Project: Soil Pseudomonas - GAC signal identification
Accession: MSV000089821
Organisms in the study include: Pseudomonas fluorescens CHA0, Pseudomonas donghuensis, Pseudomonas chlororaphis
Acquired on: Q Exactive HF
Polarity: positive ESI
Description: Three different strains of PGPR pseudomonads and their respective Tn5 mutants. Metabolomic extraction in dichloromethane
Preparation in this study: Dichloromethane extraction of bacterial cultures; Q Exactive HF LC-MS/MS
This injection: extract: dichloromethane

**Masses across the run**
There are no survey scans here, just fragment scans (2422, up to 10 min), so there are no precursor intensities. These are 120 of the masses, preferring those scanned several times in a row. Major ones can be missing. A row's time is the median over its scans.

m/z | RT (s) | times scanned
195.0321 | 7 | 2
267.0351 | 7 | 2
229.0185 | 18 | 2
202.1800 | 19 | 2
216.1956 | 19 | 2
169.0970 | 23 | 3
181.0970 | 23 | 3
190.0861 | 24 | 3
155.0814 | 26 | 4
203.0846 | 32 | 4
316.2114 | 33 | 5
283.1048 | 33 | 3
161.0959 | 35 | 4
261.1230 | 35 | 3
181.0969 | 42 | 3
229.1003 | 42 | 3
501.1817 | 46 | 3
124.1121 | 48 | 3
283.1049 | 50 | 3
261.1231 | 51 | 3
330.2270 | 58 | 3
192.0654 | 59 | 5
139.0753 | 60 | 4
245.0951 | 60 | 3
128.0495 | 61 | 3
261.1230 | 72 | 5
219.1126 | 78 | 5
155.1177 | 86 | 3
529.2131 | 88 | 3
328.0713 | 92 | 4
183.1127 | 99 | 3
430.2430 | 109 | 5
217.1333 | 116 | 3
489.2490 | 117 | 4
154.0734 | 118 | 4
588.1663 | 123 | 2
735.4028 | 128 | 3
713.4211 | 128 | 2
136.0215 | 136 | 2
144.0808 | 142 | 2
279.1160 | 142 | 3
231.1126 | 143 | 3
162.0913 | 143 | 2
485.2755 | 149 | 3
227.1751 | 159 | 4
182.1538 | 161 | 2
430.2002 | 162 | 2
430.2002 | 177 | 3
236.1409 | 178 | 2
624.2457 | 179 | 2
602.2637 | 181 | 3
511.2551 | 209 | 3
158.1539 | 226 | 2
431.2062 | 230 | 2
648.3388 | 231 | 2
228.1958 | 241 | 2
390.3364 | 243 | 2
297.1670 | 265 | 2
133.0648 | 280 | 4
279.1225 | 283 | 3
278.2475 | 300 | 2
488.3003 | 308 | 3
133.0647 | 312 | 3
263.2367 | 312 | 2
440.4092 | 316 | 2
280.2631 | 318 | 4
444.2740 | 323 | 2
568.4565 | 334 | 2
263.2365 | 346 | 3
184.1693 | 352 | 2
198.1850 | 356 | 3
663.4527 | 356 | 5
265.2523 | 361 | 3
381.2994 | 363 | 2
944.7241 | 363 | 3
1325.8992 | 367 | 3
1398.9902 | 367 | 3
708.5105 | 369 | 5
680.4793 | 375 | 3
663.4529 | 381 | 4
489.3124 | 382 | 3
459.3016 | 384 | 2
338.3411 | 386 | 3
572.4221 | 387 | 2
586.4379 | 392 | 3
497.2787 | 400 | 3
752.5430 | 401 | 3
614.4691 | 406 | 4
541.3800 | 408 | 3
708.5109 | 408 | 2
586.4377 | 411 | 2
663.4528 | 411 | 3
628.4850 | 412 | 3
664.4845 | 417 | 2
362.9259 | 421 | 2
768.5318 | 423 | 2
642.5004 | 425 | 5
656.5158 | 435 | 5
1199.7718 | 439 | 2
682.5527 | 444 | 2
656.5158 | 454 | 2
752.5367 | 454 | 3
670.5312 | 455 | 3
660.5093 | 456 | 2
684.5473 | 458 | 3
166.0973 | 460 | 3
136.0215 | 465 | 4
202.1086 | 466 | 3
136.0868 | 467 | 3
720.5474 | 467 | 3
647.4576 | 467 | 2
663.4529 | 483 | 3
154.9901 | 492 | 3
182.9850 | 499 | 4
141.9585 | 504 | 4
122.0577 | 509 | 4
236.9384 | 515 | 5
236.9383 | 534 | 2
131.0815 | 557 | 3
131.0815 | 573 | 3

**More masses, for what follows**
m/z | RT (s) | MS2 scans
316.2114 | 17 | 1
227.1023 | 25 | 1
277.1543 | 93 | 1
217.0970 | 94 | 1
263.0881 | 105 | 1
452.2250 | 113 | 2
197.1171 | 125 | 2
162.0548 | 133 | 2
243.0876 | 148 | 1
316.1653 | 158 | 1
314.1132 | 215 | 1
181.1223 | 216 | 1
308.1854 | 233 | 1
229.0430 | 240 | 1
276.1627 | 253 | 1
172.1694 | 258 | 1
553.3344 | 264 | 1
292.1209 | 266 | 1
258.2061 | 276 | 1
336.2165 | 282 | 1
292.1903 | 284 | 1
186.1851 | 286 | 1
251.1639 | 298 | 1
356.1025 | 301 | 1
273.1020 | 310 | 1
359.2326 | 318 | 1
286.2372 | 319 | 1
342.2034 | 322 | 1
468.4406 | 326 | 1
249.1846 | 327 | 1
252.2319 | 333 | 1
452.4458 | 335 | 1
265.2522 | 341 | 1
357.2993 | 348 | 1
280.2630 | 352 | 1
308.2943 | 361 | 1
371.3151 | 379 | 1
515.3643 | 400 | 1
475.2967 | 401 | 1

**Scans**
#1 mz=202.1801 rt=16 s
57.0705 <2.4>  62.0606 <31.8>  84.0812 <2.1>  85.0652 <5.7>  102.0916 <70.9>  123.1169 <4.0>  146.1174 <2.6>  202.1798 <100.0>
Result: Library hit: 4-Hydroxy-1-(2-hydroxyethyl)-2,2,6,6-tetramethylpiperidine; C11H23NO2; [M+H]+; CC1(C)CC(O)CC(C)(C)N1CCO.
Peak assignments:
- m/z 62.0606 C2H8NO+
- m/z 84.0812 C5H10N+ tetrahydropyridinium (piperidine type)
- m/z 85.0652 C5H9O+
- m/z 102.0916 C5H12NO+
- m/z 123.1169 C9H15+
- m/z 146.1174 C7H16NO2+
- m/z 202.1798 C11H24NO2+ precursor

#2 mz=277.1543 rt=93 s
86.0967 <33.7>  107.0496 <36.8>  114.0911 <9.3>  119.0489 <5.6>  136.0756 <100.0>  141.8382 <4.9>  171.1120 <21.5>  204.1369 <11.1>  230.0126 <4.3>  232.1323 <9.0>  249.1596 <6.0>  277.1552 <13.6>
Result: Cyclo(Tyr-Leu), C15H20N2O3, [M+H]+, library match (level 2). SMILES CC(C)CC1NC(=O)C(Cc2ccc(O)cc2)NC1=O Stereochemistry is not determined.
Peak assignments:
- m/z 86.0967 C5H12N+
- m/z 107.0496 C7H7O+
- m/z 136.0756 C8H10NO+
- m/z 277.1552 C15H21N2O3+ precursor

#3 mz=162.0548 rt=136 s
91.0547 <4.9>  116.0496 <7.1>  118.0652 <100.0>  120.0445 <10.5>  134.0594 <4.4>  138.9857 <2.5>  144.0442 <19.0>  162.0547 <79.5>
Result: Indole-3-carboxylic acid, C9H7NO2, [M+H]+, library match (level 2). SMILES O=C(O)c1c[nH]c2ccccc12.
Peak assignments:
- m/z 91.0547 C7H7+
- m/z 116.0496 C8H6N+
- m/z 118.0652 C8H8N+
- m/z 134.0594 C8H8NO+
- m/z 144.0442 C9H6NO+

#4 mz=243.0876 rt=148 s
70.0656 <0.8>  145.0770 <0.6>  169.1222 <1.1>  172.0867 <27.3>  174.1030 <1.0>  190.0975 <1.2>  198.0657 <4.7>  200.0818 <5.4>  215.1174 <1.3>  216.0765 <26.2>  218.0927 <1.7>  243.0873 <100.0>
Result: Putatively lumichrome (C12H10N4O2, [M+H]+): c12cc(C)c(C)cc1nc1c(=O)[nH]c(=O)[nH]c1n2 No standard was run, so an isomer is possible.
Peak assignments:
- m/z 172.0867 C10H10N3+
- m/z 198.0657 C11H8N3O+
- m/z 200.0818 C11H10N3O+
- m/z 216.0765 C11H10N3O2+
- m/z 243.0873 C12H11N4O2+ precursor

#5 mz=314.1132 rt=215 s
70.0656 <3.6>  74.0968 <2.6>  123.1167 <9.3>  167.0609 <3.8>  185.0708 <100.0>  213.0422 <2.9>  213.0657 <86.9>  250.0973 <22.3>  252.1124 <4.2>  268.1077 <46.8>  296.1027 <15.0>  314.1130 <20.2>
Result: Tentatively CC(O)C(NC(=O)c1cc2c(cn1)[nH]c1ccccc12)C(=O)O (C16H15N3O4, [M+H]+).
Possible structures for C16H15N3O4 [M+H]+ (probability):
- CC(O)C(NC(=O)c1cc2c(cn1)[nH]c1ccccc12)C(=O)O (65%)
- other (35%)
Peak assignments:
- m/z 185.0708 C11H9N2O+
- m/z 213.0657 C12H9N2O2+
- m/z 250.0973 C15H12N3O+
- m/z 268.1077 C15H14N3O2+
- m/z 296.1027 C16H14N3O3+
- m/z 314.1130 C16H16N3O4+ precursor

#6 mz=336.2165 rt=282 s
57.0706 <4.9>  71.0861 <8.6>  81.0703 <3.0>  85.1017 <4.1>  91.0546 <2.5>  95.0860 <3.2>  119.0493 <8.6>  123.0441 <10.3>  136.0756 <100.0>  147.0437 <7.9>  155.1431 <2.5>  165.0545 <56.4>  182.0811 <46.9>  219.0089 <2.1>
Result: Putatively C10:0 N-Acyl Tyrosine (C19H29NO4, [M+H]+): C(CCCCC)CCCC(=O)NC(Cc1ccc(O)cc1)C(=O)O Stereochemistry is not determined.
Peak assignments:
- m/z 57.0706 C4H9+
- m/z 71.0861 C5H11+
- m/z 81.0703 C6H9+
- m/z 85.1017 C6H13+
- m/z 91.0546 C7H7+ benzyl/tropylium
- m/z 95.0860 C7H11+
- m/z 119.0493 C8H7O+
- m/z 123.0441 C7H7O2+
- m/z 136.0756 C8H10NO+ tyrosine immonium
- m/z 147.0437 C9H7O2+
- m/z 155.1431 C10H19O+
- m/z 165.0545 C9H9O3+
- m/z 182.0811 C9H12NO3+

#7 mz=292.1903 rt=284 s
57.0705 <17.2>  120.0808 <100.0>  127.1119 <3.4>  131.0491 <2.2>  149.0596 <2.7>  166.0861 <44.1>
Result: Neutral formula C17H25NO3 ([M+H]+); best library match Phe-C8:0, SMILES CCCCCCCC(=O)NC(Cc1ccccc1)C(=O)O.
Peak assignments:
- m/z 57.0705 C4H9+
- m/z 120.0808 C8H10N+ phenylalanine immonium
- m/z 127.1119 C8H15O+
- m/z 131.0491 C9H7O+
- m/z 149.0596 C9H9O2+
- m/z 166.0861 C9H12NO2+

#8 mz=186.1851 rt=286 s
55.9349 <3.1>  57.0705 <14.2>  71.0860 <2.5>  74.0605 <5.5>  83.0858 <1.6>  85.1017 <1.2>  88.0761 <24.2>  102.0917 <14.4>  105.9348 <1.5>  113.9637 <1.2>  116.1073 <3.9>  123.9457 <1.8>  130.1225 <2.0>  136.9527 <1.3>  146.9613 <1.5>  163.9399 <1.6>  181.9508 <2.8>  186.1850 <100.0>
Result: [M+H]+ of C11H23NO; probably undecanamide, CCCCCCCCCCC(N)=O or a near isomer. Likely class: Fatty Acyls.
Peak assignments:
- m/z 57.0705 C4H9+
- m/z 71.0860 C5H11+
- m/z 74.0605 C3H8NO+
- m/z 83.0858 C6H11+
- m/z 85.1017 C6H13+
- m/z 88.0761 C4H10NO+
- m/z 102.0917 C5H12NO+
- m/z 116.1073 C6H14NO+
- m/z 130.1225 C7H16NO+
- m/z 186.1850 C11H24NO+ precursor

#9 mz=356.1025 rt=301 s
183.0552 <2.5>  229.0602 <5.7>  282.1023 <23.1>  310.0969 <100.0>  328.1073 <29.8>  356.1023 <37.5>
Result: Likely Pityriacitrin B, O=C(O)c1cc2c([nH]c3ccccc32)c(C(=O)c2c[nH]c3ccccc23)n1 (C21H13N3O3, [M+H]+).
Possible structures for C21H13N3O3 [M+H]+ (probability):
- Pityriacitrin B, O=C(O)c1cc2c([nH]c3ccccc32)c(C(=O)c2c[nH]c3ccccc23)n1 (74%)
- other (26%)
Peak assignments:
- m/z 229.0602 C12H9N2O3+
- m/z 282.1023 C19H12N3+
- m/z 310.0969 C20H12N3O+
- m/z 356.1023 C21H14N3O3+ precursor

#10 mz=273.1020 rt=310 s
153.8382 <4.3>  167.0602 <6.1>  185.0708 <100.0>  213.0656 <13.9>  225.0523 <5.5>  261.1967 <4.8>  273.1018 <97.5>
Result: Likely phenyl(9H-pyrido[3,4-b]indol-1-yl)methanone, O=C(c1ccccc1)c1nccc2c1[nH]c1ccccc12 (C18H12N2O, [M+H]+).
Possible structures for C18H12N2O [M+H]+ (probability):
- phenyl(9H-pyrido[3,4-b]indol-1-yl)methanone, O=C(c1ccccc1)c1nccc2c1[nH]c1ccccc12 (70%)
- other (30%)
Peak assignments:
- m/z 167.0602 C11H7N2+
- m/z 185.0708 C11H9N2O+
- m/z 273.1018 C18H13N2O+ precursor

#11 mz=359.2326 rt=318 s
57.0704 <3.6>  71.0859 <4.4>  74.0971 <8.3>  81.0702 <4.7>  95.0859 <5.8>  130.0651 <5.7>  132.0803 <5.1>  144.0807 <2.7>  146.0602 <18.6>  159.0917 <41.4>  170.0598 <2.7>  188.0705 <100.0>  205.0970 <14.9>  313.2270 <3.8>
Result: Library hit: C10:0 N-Acyl Tryptophan; C21H30N2O3; [M+H]+; CCCCCCCCCC(=O)NC(Cc1c[nH]c2ccccc12)C(=O)O.
Peak assignments:
- m/z 81.0702 C6H9+
- m/z 95.0859 C7H11+
- m/z 130.0651 C9H8N+ indolylmethyl (quinolinium)
- m/z 132.0803 C9H10N+
- m/z 144.0807 C10H10N+
- m/z 146.0602 C9H8NO+
- m/z 159.0917 C10H11N2+ tryptophan immonium
- m/z 170.0598 C11H8NO+
- m/z 188.0705 C11H10NO2+
- m/z 205.0970 C11H13N2O2+
- m/z 313.2270 C20H29N2O+

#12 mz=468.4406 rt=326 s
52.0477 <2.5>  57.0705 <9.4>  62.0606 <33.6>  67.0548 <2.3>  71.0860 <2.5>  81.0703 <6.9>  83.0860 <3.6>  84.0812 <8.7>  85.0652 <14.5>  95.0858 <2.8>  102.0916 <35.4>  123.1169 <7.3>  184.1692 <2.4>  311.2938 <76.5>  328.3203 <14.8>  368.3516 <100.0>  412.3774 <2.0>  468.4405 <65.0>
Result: [M+H]+ of C29H57NO3; probably CCCCCCCCCCCCCCCCCC(=O)OCCN1C(C)(C)CC(O)CC1(C)C or a near isomer.
Peak assignments:
- m/z 57.0705 C4H9+
- m/z 62.0606 C2H8NO+
- m/z 81.0703 C6H9+
- m/z 84.0812 C5H10N+
- m/z 85.0652 C5H9O+
- m/z 102.0916 C5H12NO+
- m/z 123.1169 C9H15+
- m/z 368.3516 C23H46NO2+
- m/z 468.4405 C29H58NO3+ precursor

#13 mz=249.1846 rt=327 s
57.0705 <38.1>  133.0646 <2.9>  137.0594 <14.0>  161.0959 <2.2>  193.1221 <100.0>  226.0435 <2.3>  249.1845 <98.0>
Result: [M+H]+ of C16H24O2; probably 3',5'-Bis(tert-butyl)-4'-hydroxyacetophenone, CC(=O)c1cc(C(C)(C)C)c(O)c(C(C)(C)C)c1 or a near isomer.
Possible structures for C16H24O2 [M+H]+ (probability):
- 3',5'-Bis(tert-butyl)-4'-hydroxyacetophenone, CC(=O)c1cc(C(C)(C)C)c(O)c(C(C)(C)C)c1 (38%)
- 1-(3,5-ditert-butyl-2-hydroxyphenyl)ethanone, CC(=O)c1cc(C(C)(C)C)cc(C(C)(C)C)c1O (3%)
- 7-tert-butyl-2,2,8-trimethyl-3,4-dihydrochromen-6-ol, Cc1c2c(cc(O)c1C(C)(C)C)CCC(C)(C)O2 (3%)
- other (56%)
Peak assignments:
- m/z 57.0705 C4H9+
- m/z 137.0594 C8H9O2+
- m/z 193.1221 C12H17O2+
- m/z 249.1845 C16H25O2+ precursor

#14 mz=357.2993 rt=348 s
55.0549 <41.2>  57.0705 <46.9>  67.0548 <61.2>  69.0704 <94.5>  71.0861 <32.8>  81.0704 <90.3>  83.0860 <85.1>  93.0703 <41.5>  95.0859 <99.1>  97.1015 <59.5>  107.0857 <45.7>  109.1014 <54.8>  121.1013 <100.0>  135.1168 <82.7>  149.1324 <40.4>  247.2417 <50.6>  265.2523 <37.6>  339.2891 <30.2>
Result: A weak lead: MG 18:1, C21H40O4, [M+H]+.
Peak assignments:
- m/z 55.0549 C4H7+
- m/z 57.0705 C4H9+
- m/z 67.0548 C5H7+
- m/z 69.0704 C5H9+
- m/z 71.0861 C5H11+
- m/z 81.0704 C6H9+
- m/z 83.0860 C6H11+
- m/z 93.0703 C7H9+
- m/z 95.0859 C7H11+
- m/z 97.1015 C7H13+
- m/z 107.0857 C8H11+
- m/z 109.1014 C8H13+
- m/z 121.1013 C9H13+
- m/z 135.1168 C10H15+
- m/z 149.1324 C11H17+
- m/z 247.2417 C18H31+
- m/z 265.2523 C18H33O+
- m/z 339.2891 C21H39O3+

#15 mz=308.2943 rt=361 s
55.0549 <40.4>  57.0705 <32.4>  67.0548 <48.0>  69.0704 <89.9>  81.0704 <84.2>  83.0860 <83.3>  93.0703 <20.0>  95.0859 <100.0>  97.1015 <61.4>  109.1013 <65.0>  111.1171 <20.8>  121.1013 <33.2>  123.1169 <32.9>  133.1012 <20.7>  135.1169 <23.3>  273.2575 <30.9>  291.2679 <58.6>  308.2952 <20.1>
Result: A weak lead: FA 20:2 amide, C20H37NO, [M+H]+.
Peak assignments:
- m/z 55.0549 C4H7+
- m/z 57.0705 C4H9+
- m/z 67.0548 C5H7+
- m/z 69.0704 C5H9+
- m/z 81.0704 C6H9+
- m/z 83.0860 C6H11+
- m/z 93.0703 C7H9+
- m/z 95.0859 C7H11+
- m/z 97.1015 C7H13+
- m/z 109.1013 C8H13+
- m/z 111.1171 C8H15+
- m/z 121.1013 C9H13+
- m/z 123.1169 C9H15+
- m/z 133.1012 C10H13+
- m/z 135.1169 C10H15+
- m/z 273.2575 C20H33+
- m/z 291.2679 C20H35O+
- m/z 308.2952 C20H38NO+ precursor

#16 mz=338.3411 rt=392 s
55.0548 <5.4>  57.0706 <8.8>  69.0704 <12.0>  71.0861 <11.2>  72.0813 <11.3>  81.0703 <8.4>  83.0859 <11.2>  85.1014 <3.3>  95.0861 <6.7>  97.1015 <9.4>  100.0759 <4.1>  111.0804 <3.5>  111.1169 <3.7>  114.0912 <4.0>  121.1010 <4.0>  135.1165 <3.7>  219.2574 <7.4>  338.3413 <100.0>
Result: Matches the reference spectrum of FA 22:1 amide: C22H43NO, ion [M+H]+.
Peak assignments:
- m/z 55.0548 C4H7+
- m/z 57.0706 C4H9+
- m/z 69.0704 C5H9+
- m/z 71.0861 C5H11+
- m/z 81.0703 C6H9+
- m/z 83.0859 C6H11+
- m/z 85.1014 C6H13+
- m/z 95.0861 C7H11+
- m/z 97.1015 C7H13+
- m/z 100.0759 C5H10NO+
- m/z 111.0804 C7H11O+
- m/z 111.1169 C8H15+
- m/z 114.0912 C6H12NO+
- m/z 121.1010 C9H13+
- m/z 135.1165 C10H15+
- m/z 338.3413 C22H44NO+ precursor

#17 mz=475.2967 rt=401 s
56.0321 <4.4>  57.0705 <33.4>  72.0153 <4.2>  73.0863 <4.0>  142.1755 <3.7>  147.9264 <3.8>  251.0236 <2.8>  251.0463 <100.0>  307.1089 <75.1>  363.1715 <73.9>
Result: Tentatively bis(2,4-ditert-butylphenyl) hydrogen phosphate, CC(C)(C)c1ccc(OP(=O)(O)Oc2ccc(C(C)(C)C)cc2C(C)(C)C)c(C(C)(C)C)c1 (C28H43O4P, [M+H]+).
Possible structures for C28H43O4P [M+H]+ (probability):
- bis(2,4-ditert-butylphenyl) hydrogen phosphate, CC(C)(C)c1ccc(OP(=O)(O)Oc2ccc(C(C)(C)C)cc2C(C)(C)C)c(C(C)(C)C)c1 (56%)
- other (44%)
Peak assignments:
- m/z 57.0705 C4H9+
- m/z 251.0463 C12H12O4P+
- m/z 307.1089 C16H20O4P+
- m/z 363.1715 C20H28O4P+

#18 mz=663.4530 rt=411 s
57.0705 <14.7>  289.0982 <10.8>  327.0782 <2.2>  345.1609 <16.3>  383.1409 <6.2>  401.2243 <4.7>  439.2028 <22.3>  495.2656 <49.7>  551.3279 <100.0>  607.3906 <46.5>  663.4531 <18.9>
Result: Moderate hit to Tris(2,4-di-tert-butylphenyl)phosphate, CC(C)(C)c1ccc(OP(=O)(Oc2ccc(C(C)(C)C)cc2C(C)(C)C)Oc2ccc(C(C)(C)C)cc2C(C)(C)C)c(C(C)(C)C)c1; C42H63O4P as [M+H]+. The formula is firmer than the structure.
Peak assignments:
- m/z 383.1409 C22H24O4P+
- m/z 439.2028 C26H32O4P+
- m/z 495.2656 C30H40O4P+
- m/z 551.3279 C34H48O4P+
- m/z 607.3906 C38H56O4P+
- m/z 663.4531 C42H64O4P+ precursor

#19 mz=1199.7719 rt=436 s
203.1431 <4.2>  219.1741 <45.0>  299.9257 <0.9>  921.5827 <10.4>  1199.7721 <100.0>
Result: Antioxidant 1010, CC(C)(C)c1cc(CCC(=O)OCC(COC(=O)CCc2cc(C(C)(C)C)c(O)c(C(C)(C)C)c2)(COC(=O)CCc2cc(C(C)(C)C)c(O)c(C(C)(C)C)c2)COC(=O)CCc2cc(C(C)(C)C)c(O)c(C(C)(C)C)c2)cc(C(C)(C)C)c1O; C73H108O12, [M+Na]+. No standard was run.
Possible structures for C73H108O12 [M+Na]+ (probability):
- Antioxidant 1010, CC(C)(C)c1cc(CCC(=O)OCC(COC(=O)CCc2cc(C(C)(C)C)c(O)c(C(C)(C)C)c2)(COC(=O)CCc2cc(C(C)(C)C)c(O)c(C(C)(C)C)c2)COC(=O)CCc2cc(C(C)(C)C)c(O)c(C(C)(C)C)c2)cc(C(C)(C)C)c1O (93%)
- other (7%)
Peak assignments:
- m/z 203.1431 C14H19O+
- m/z 219.1741 C15H23O+
- m/z 1199.7721 C73H108NaO12+ precursor

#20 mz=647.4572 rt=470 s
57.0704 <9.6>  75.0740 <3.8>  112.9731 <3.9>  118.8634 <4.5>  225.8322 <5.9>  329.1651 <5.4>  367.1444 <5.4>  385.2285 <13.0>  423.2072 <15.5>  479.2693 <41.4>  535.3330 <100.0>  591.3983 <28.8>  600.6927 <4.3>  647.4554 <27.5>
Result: Likely Irgafos 168, CC(C)(C)c1ccc(OP(Oc2ccc(C(C)(C)C)cc2C(C)(C)C)Oc2ccc(C(C)(C)C)cc2C(C)(C)C)c(C(C)(C)C)c1 (C42H63O3P, [M+H]+).
Possible structures for C42H63O3P [M+H]+ (probability):
- Irgafos 168, CC(C)(C)c1ccc(OP(Oc2ccc(C(C)(C)C)cc2C(C)(C)C)Oc2ccc(C(C)(C)C)cc2C(C)(C)C)c(C(C)(C)C)c1 (80%)
- other (20%)
Peak assignments:
- m/z 57.0704 C4H9+
- m/z 535.3330 C34H48O3P+
- m/z 591.3983 C38H56O3P+
- m/z 647.4554 C42H64O3P+ precursor

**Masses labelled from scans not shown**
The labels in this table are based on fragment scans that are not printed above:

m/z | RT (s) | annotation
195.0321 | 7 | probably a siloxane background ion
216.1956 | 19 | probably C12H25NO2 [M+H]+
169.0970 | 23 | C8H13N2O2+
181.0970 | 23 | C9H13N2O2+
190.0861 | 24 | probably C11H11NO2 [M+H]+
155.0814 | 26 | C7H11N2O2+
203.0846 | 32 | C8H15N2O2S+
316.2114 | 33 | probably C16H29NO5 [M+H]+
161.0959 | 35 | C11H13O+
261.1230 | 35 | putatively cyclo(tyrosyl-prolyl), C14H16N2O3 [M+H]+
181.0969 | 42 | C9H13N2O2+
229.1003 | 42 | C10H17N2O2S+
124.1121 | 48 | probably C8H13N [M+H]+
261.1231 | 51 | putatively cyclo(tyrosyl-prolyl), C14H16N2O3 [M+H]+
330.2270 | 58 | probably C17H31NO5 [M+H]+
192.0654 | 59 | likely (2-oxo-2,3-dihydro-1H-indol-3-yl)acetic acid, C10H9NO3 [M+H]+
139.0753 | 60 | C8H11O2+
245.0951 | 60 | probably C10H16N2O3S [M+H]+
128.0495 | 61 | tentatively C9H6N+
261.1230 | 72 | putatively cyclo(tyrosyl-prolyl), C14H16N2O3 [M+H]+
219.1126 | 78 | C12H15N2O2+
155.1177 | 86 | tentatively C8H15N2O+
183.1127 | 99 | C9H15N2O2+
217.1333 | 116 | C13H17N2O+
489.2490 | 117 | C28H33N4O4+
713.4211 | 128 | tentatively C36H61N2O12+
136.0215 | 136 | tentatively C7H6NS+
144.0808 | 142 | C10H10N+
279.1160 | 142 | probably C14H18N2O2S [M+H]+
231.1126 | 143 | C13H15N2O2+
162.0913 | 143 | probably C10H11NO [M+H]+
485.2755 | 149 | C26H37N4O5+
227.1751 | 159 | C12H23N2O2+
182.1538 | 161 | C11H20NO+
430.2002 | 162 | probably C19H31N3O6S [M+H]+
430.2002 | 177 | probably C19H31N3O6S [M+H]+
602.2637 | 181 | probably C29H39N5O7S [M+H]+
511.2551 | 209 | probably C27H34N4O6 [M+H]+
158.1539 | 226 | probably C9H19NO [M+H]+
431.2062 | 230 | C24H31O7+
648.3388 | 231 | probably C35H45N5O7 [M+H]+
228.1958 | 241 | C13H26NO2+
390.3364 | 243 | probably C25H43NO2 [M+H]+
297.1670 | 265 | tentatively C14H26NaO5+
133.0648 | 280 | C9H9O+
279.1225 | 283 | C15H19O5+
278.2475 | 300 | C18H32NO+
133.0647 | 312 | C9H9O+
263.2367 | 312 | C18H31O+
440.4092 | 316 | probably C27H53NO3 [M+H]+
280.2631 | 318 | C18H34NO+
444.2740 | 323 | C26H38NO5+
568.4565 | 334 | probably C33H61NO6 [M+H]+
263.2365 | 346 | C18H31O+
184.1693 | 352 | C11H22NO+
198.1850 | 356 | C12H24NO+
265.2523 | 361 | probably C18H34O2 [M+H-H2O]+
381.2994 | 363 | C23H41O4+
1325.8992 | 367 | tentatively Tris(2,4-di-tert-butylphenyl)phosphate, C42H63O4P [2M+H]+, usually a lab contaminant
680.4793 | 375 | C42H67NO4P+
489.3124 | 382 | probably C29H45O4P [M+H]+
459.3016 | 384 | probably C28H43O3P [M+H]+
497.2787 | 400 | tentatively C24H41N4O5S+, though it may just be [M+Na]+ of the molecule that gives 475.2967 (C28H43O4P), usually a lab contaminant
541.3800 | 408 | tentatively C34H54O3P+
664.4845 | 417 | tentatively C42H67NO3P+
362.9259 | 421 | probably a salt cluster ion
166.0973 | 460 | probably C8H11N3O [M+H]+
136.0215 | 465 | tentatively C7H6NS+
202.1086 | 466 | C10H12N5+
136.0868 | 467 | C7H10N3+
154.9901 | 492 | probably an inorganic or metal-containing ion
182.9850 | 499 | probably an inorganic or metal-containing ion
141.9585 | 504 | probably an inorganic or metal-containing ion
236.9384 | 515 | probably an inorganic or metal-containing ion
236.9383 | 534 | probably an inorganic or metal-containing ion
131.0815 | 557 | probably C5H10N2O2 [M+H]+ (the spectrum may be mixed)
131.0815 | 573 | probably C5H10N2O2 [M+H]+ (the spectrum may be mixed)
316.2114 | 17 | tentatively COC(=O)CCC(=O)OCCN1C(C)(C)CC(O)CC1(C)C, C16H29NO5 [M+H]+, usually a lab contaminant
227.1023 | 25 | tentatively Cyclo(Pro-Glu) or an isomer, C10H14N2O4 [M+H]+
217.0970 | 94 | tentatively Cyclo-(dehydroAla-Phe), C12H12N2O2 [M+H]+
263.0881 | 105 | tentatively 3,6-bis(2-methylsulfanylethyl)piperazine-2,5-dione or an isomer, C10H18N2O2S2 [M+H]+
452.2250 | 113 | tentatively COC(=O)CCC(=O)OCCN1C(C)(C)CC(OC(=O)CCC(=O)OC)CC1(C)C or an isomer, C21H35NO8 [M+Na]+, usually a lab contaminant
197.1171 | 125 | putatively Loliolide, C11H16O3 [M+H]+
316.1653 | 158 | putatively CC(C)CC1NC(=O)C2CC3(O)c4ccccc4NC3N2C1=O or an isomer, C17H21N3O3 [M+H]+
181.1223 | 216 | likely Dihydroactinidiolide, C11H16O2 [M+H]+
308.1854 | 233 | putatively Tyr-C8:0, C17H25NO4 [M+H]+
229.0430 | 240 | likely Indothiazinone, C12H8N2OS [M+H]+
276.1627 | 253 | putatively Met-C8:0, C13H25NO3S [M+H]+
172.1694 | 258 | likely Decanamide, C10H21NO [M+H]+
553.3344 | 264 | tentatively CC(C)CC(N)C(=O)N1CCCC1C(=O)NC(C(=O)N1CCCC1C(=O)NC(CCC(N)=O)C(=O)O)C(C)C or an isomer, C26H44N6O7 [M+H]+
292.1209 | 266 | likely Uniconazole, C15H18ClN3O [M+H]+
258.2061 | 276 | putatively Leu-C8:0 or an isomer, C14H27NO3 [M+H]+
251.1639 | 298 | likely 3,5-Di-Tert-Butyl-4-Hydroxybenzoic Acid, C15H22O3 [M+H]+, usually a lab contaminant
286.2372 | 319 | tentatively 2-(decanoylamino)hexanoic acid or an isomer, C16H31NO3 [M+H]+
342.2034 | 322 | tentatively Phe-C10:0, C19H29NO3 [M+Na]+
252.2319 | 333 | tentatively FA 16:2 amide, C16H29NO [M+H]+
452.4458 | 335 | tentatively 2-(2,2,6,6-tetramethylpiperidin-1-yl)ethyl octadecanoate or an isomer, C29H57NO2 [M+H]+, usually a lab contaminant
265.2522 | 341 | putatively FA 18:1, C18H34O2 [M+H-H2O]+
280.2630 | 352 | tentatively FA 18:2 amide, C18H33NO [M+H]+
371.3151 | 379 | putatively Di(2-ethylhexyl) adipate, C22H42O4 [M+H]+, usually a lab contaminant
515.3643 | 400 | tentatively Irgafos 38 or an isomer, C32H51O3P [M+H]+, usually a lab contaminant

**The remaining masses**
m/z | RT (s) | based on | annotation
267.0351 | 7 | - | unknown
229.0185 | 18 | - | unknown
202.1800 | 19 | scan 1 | putatively 4-Hydroxy-1-(2-hydroxyethyl)-2,2,6,6-tetramethylpiperidine, C11H23NO2 [M+H]+, usually a lab contaminant
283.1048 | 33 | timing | probably [M+Na]+ of the molecule that gives 261.1230 (putatively cyclo(tyrosyl-prolyl))
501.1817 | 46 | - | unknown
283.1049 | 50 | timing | probably [M+Na]+ of the molecule that gives 261.1231 (putatively cyclo(tyrosyl-prolyl))
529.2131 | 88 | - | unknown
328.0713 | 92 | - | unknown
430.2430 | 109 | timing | probably [M+H]+ of the molecule that gives 452.2250 (C21H35NO8), usually a lab contaminant
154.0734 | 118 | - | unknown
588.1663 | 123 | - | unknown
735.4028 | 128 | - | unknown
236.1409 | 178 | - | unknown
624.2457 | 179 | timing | probably [M+Na]+ of the molecule that gives 602.2637 (C29H39N5O7S)
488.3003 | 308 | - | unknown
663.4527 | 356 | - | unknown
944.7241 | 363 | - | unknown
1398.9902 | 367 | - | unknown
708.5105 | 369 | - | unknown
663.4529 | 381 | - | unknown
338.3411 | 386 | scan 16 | putatively FA 22:1 amide, C22H43NO [M+H]+, usually a lab contaminant
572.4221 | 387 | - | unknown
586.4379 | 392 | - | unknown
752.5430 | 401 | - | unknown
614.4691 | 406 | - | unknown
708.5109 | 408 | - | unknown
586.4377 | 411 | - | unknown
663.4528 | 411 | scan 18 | tentatively Tris(2,4-di-tert-butylphenyl)phosphate or an isomer, C42H63O4P [M+H]+, usually a lab contaminant
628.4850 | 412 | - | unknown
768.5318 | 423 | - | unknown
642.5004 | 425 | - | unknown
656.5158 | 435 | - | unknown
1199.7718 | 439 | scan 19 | Antioxidant 1010, C73H108O12 [M+Na]+, usually a lab contaminant
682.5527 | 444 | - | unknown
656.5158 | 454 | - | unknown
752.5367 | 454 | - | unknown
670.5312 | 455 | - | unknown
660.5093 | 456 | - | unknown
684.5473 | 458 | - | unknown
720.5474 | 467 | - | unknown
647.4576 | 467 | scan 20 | likely Irgafos 168, C42H63O3P [M+H]+, usually a lab contaminant
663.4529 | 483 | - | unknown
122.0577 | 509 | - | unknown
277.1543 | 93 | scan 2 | putatively Cyclo(Tyr-Leu) or an isomer, C15H20N2O3 [M+H]+
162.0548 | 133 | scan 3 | putatively Indole-3-carboxylic acid, C9H7NO2 [M+H]+
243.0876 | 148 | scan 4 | putatively lumichrome, C12H10N4O2 [M+H]+
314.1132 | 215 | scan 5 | tentatively CC(O)C(NC(=O)c1cc2c(cn1)[nH]c1ccccc12)C(=O)O, C16H15N3O4 [M+H]+
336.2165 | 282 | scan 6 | putatively C10:0 N-Acyl Tyrosine, C19H29NO4 [M+H]+
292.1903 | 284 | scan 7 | putatively Phe-C8:0, C17H25NO3 [M+H]+
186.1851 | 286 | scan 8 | likely undecanamide or an isomer, C11H23NO [M+H]+
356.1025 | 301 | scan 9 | likely Pityriacitrin B, C21H13N3O3 [M+H]+
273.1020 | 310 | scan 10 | likely phenyl(9H-pyrido[3,4-b]indol-1-yl)methanone, C18H12N2O [M+H]+
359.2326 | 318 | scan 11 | putatively C10:0 N-Acyl Tryptophan, C21H30N2O3 [M+H]+
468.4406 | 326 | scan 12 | likely CCCCCCCCCCCCCCCCCC(=O)OCCN1C(C)(C)CC(O)CC1(C)C or an isomer, C29H57NO3 [M+H]+, usually a lab contaminant
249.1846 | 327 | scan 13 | likely 3',5'-Bis(tert-butyl)-4'-hydroxyacetophenone or an isomer, C16H24O2 [M+H]+, usually a lab contaminant
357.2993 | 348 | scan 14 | tentatively MG 18:1, C21H40O4 [M+H]+
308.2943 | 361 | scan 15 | tentatively FA 20:2 amide, C20H37NO [M+H]+
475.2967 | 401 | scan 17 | tentatively bis(2,4-ditert-butylphenyl) hydrogen phosphate, C28H43O4P [M+H]+, usually a lab contaminant

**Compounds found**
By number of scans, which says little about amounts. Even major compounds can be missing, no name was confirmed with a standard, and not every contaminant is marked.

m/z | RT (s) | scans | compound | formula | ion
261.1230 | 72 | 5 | putatively cyclo(tyrosyl-prolyl) | C14H16N2O3 | [M+H]+
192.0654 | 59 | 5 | likely (2-oxo-2,3-dihydro-1H-indol-3-yl)acetic acid | C10H9NO3 | [M+H]+
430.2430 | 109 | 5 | tentatively COC(=O)CCC(=O)OCCN1C(C)(C)CC(OC(=O)CCC(=O)OC)CC1(C)C or an isomer, usually a lab contaminant | C21H35NO8 | probably [M+H]+
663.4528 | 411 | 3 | tentatively Tris(2,4-di-tert-butylphenyl)phosphate or an isomer, usually a lab contaminant | C42H63O4P | [M+H]+
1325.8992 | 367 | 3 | tentatively Tris(2,4-di-tert-butylphenyl)phosphate, usually a lab contaminant | C42H63O4P | [2M+H]+
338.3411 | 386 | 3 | putatively FA 22:1 amide, usually a lab contaminant | C22H43NO | [M+H]+
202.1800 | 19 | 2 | putatively 4-Hydroxy-1-(2-hydroxyethyl)-2,2,6,6-tetramethylpiperidine, usually a lab contaminant | C11H23NO2 | [M+H]+
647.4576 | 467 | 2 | likely Irgafos 168, usually a lab contaminant | C42H63O3P | [M+H]+
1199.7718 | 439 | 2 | Antioxidant 1010, usually a lab contaminant | C73H108O12 | [M+Na]+
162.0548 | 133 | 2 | putatively Indole-3-carboxylic acid | C9H7NO2 | [M+H]+
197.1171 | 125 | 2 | putatively Loliolide | C11H16O3 | [M+H]+
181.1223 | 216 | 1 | likely Dihydroactinidiolide | C11H16O2 | [M+H]+
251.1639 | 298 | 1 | likely 3,5-Di-Tert-Butyl-4-Hydroxybenzoic Acid, usually a lab contaminant | C15H22O3 | [M+H]+
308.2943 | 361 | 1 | tentatively FA 20:2 amide | C20H37NO | [M+H]+
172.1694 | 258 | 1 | likely Decanamide | C10H21NO | [M+H]+
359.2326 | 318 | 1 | putatively C10:0 N-Acyl Tryptophan | C21H30N2O3 | [M+H]+
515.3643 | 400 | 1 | tentatively Irgafos 38 or an isomer, usually a lab contaminant | C32H51O3P | [M+H]+
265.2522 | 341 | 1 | putatively FA 18:1 | C18H34O2 | [M+H-H2O]+
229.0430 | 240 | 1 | likely Indothiazinone | C12H8N2OS | [M+H]+
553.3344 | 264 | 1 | tentatively CC(C)CC(N)C(=O)N1CCCC1C(=O)NC(C(=O)N1CCCC1C(=O)NC(CCC(N)=O)C(=O)O)C(C)C or an isomer | C26H44N6O7 | [M+H]+
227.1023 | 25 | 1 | tentatively Cyclo(Pro-Glu) or an isomer | C10H14N2O4 | [M+H]+
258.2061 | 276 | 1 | putatively Leu-C8:0 or an isomer | C14H27NO3 | [M+H]+
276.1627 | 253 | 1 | putatively Met-C8:0 | C13H25NO3S | [M+H]+
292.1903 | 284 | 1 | putatively Phe-C8:0 | C17H25NO3 | [M+H]+
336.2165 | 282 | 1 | putatively C10:0 N-Acyl Tyrosine | C19H29NO4 | [M+H]+
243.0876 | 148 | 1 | putatively lumichrome | C12H10N4O2 | [M+H]+
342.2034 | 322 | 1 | tentatively Phe-C10:0 | C19H29NO3 | [M+Na]+
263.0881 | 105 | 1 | tentatively 3,6-bis(2-methylsulfanylethyl)piperazine-2,5-dione or an isomer | C10H18N2O2S2 | [M+H]+
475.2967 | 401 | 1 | tentatively bis(2,4-ditert-butylphenyl) hydrogen phosphate, usually a lab contaminant | C28H43O4P | [M+H]+
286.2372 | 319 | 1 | tentatively 2-(decanoylamino)hexanoic acid or an isomer | C16H31NO3 | [M+H]+
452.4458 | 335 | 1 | tentatively 2-(2,2,6,6-tetramethylpiperidin-1-yl)ethyl octadecanoate or an isomer, usually a lab contaminant | C29H57NO2 | [M+H]+
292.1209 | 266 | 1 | likely Uniconazole | C15H18ClN3O | [M+H]+
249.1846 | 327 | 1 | likely 3',5'-Bis(tert-butyl)-4'-hydroxyacetophenone or an isomer, usually a lab contaminant | C16H24O2 | [M+H]+
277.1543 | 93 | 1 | putatively Cyclo(Tyr-Leu) or an isomer | C15H20N2O3 | [M+H]+
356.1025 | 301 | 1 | likely Pityriacitrin B | C21H13N3O3 | [M+H]+
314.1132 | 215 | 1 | tentatively CC(O)C(NC(=O)c1cc2c(cn1)[nH]c1ccccc12)C(=O)O | C16H15N3O4 | [M+H]+
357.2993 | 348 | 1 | tentatively MG 18:1 | C21H40O4 | [M+H]+
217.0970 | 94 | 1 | tentatively Cyclo-(dehydroAla-Phe) | C12H12N2O2 | [M+H]+
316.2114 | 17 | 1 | tentatively COC(=O)CCC(=O)OCCN1C(C)(C)CC(O)CC1(C)C, usually a lab contaminant | C16H29NO5 | [M+H]+
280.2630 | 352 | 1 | tentatively FA 18:2 amide | C18H33NO | [M+H]+
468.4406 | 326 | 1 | likely CCCCCCCCCCCCCCCCCC(=O)OCCN1C(C)(C)CC(O)CC1(C)C or an isomer, usually a lab contaminant | C29H57NO3 | [M+H]+
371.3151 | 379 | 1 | putatively Di(2-ethylhexyl) adipate, usually a lab contaminant | C22H42O4 | [M+H]+
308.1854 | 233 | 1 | putatively Tyr-C8:0 | C17H25NO4 | [M+H]+
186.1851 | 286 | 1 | likely undecanamide or an isomer | C11H23NO | [M+H]+
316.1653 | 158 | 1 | putatively CC(C)CC1NC(=O)C2CC3(O)c4ccccc4NC3N2C1=O or an isomer | C17H21N3O3 | [M+H]+
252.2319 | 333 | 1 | tentatively FA 16:2 amide | C16H29NO | [M+H]+
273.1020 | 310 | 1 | likely phenyl(9H-pyrido[3,4-b]indol-1-yl)methanone | C18H12N2O | [M+H]+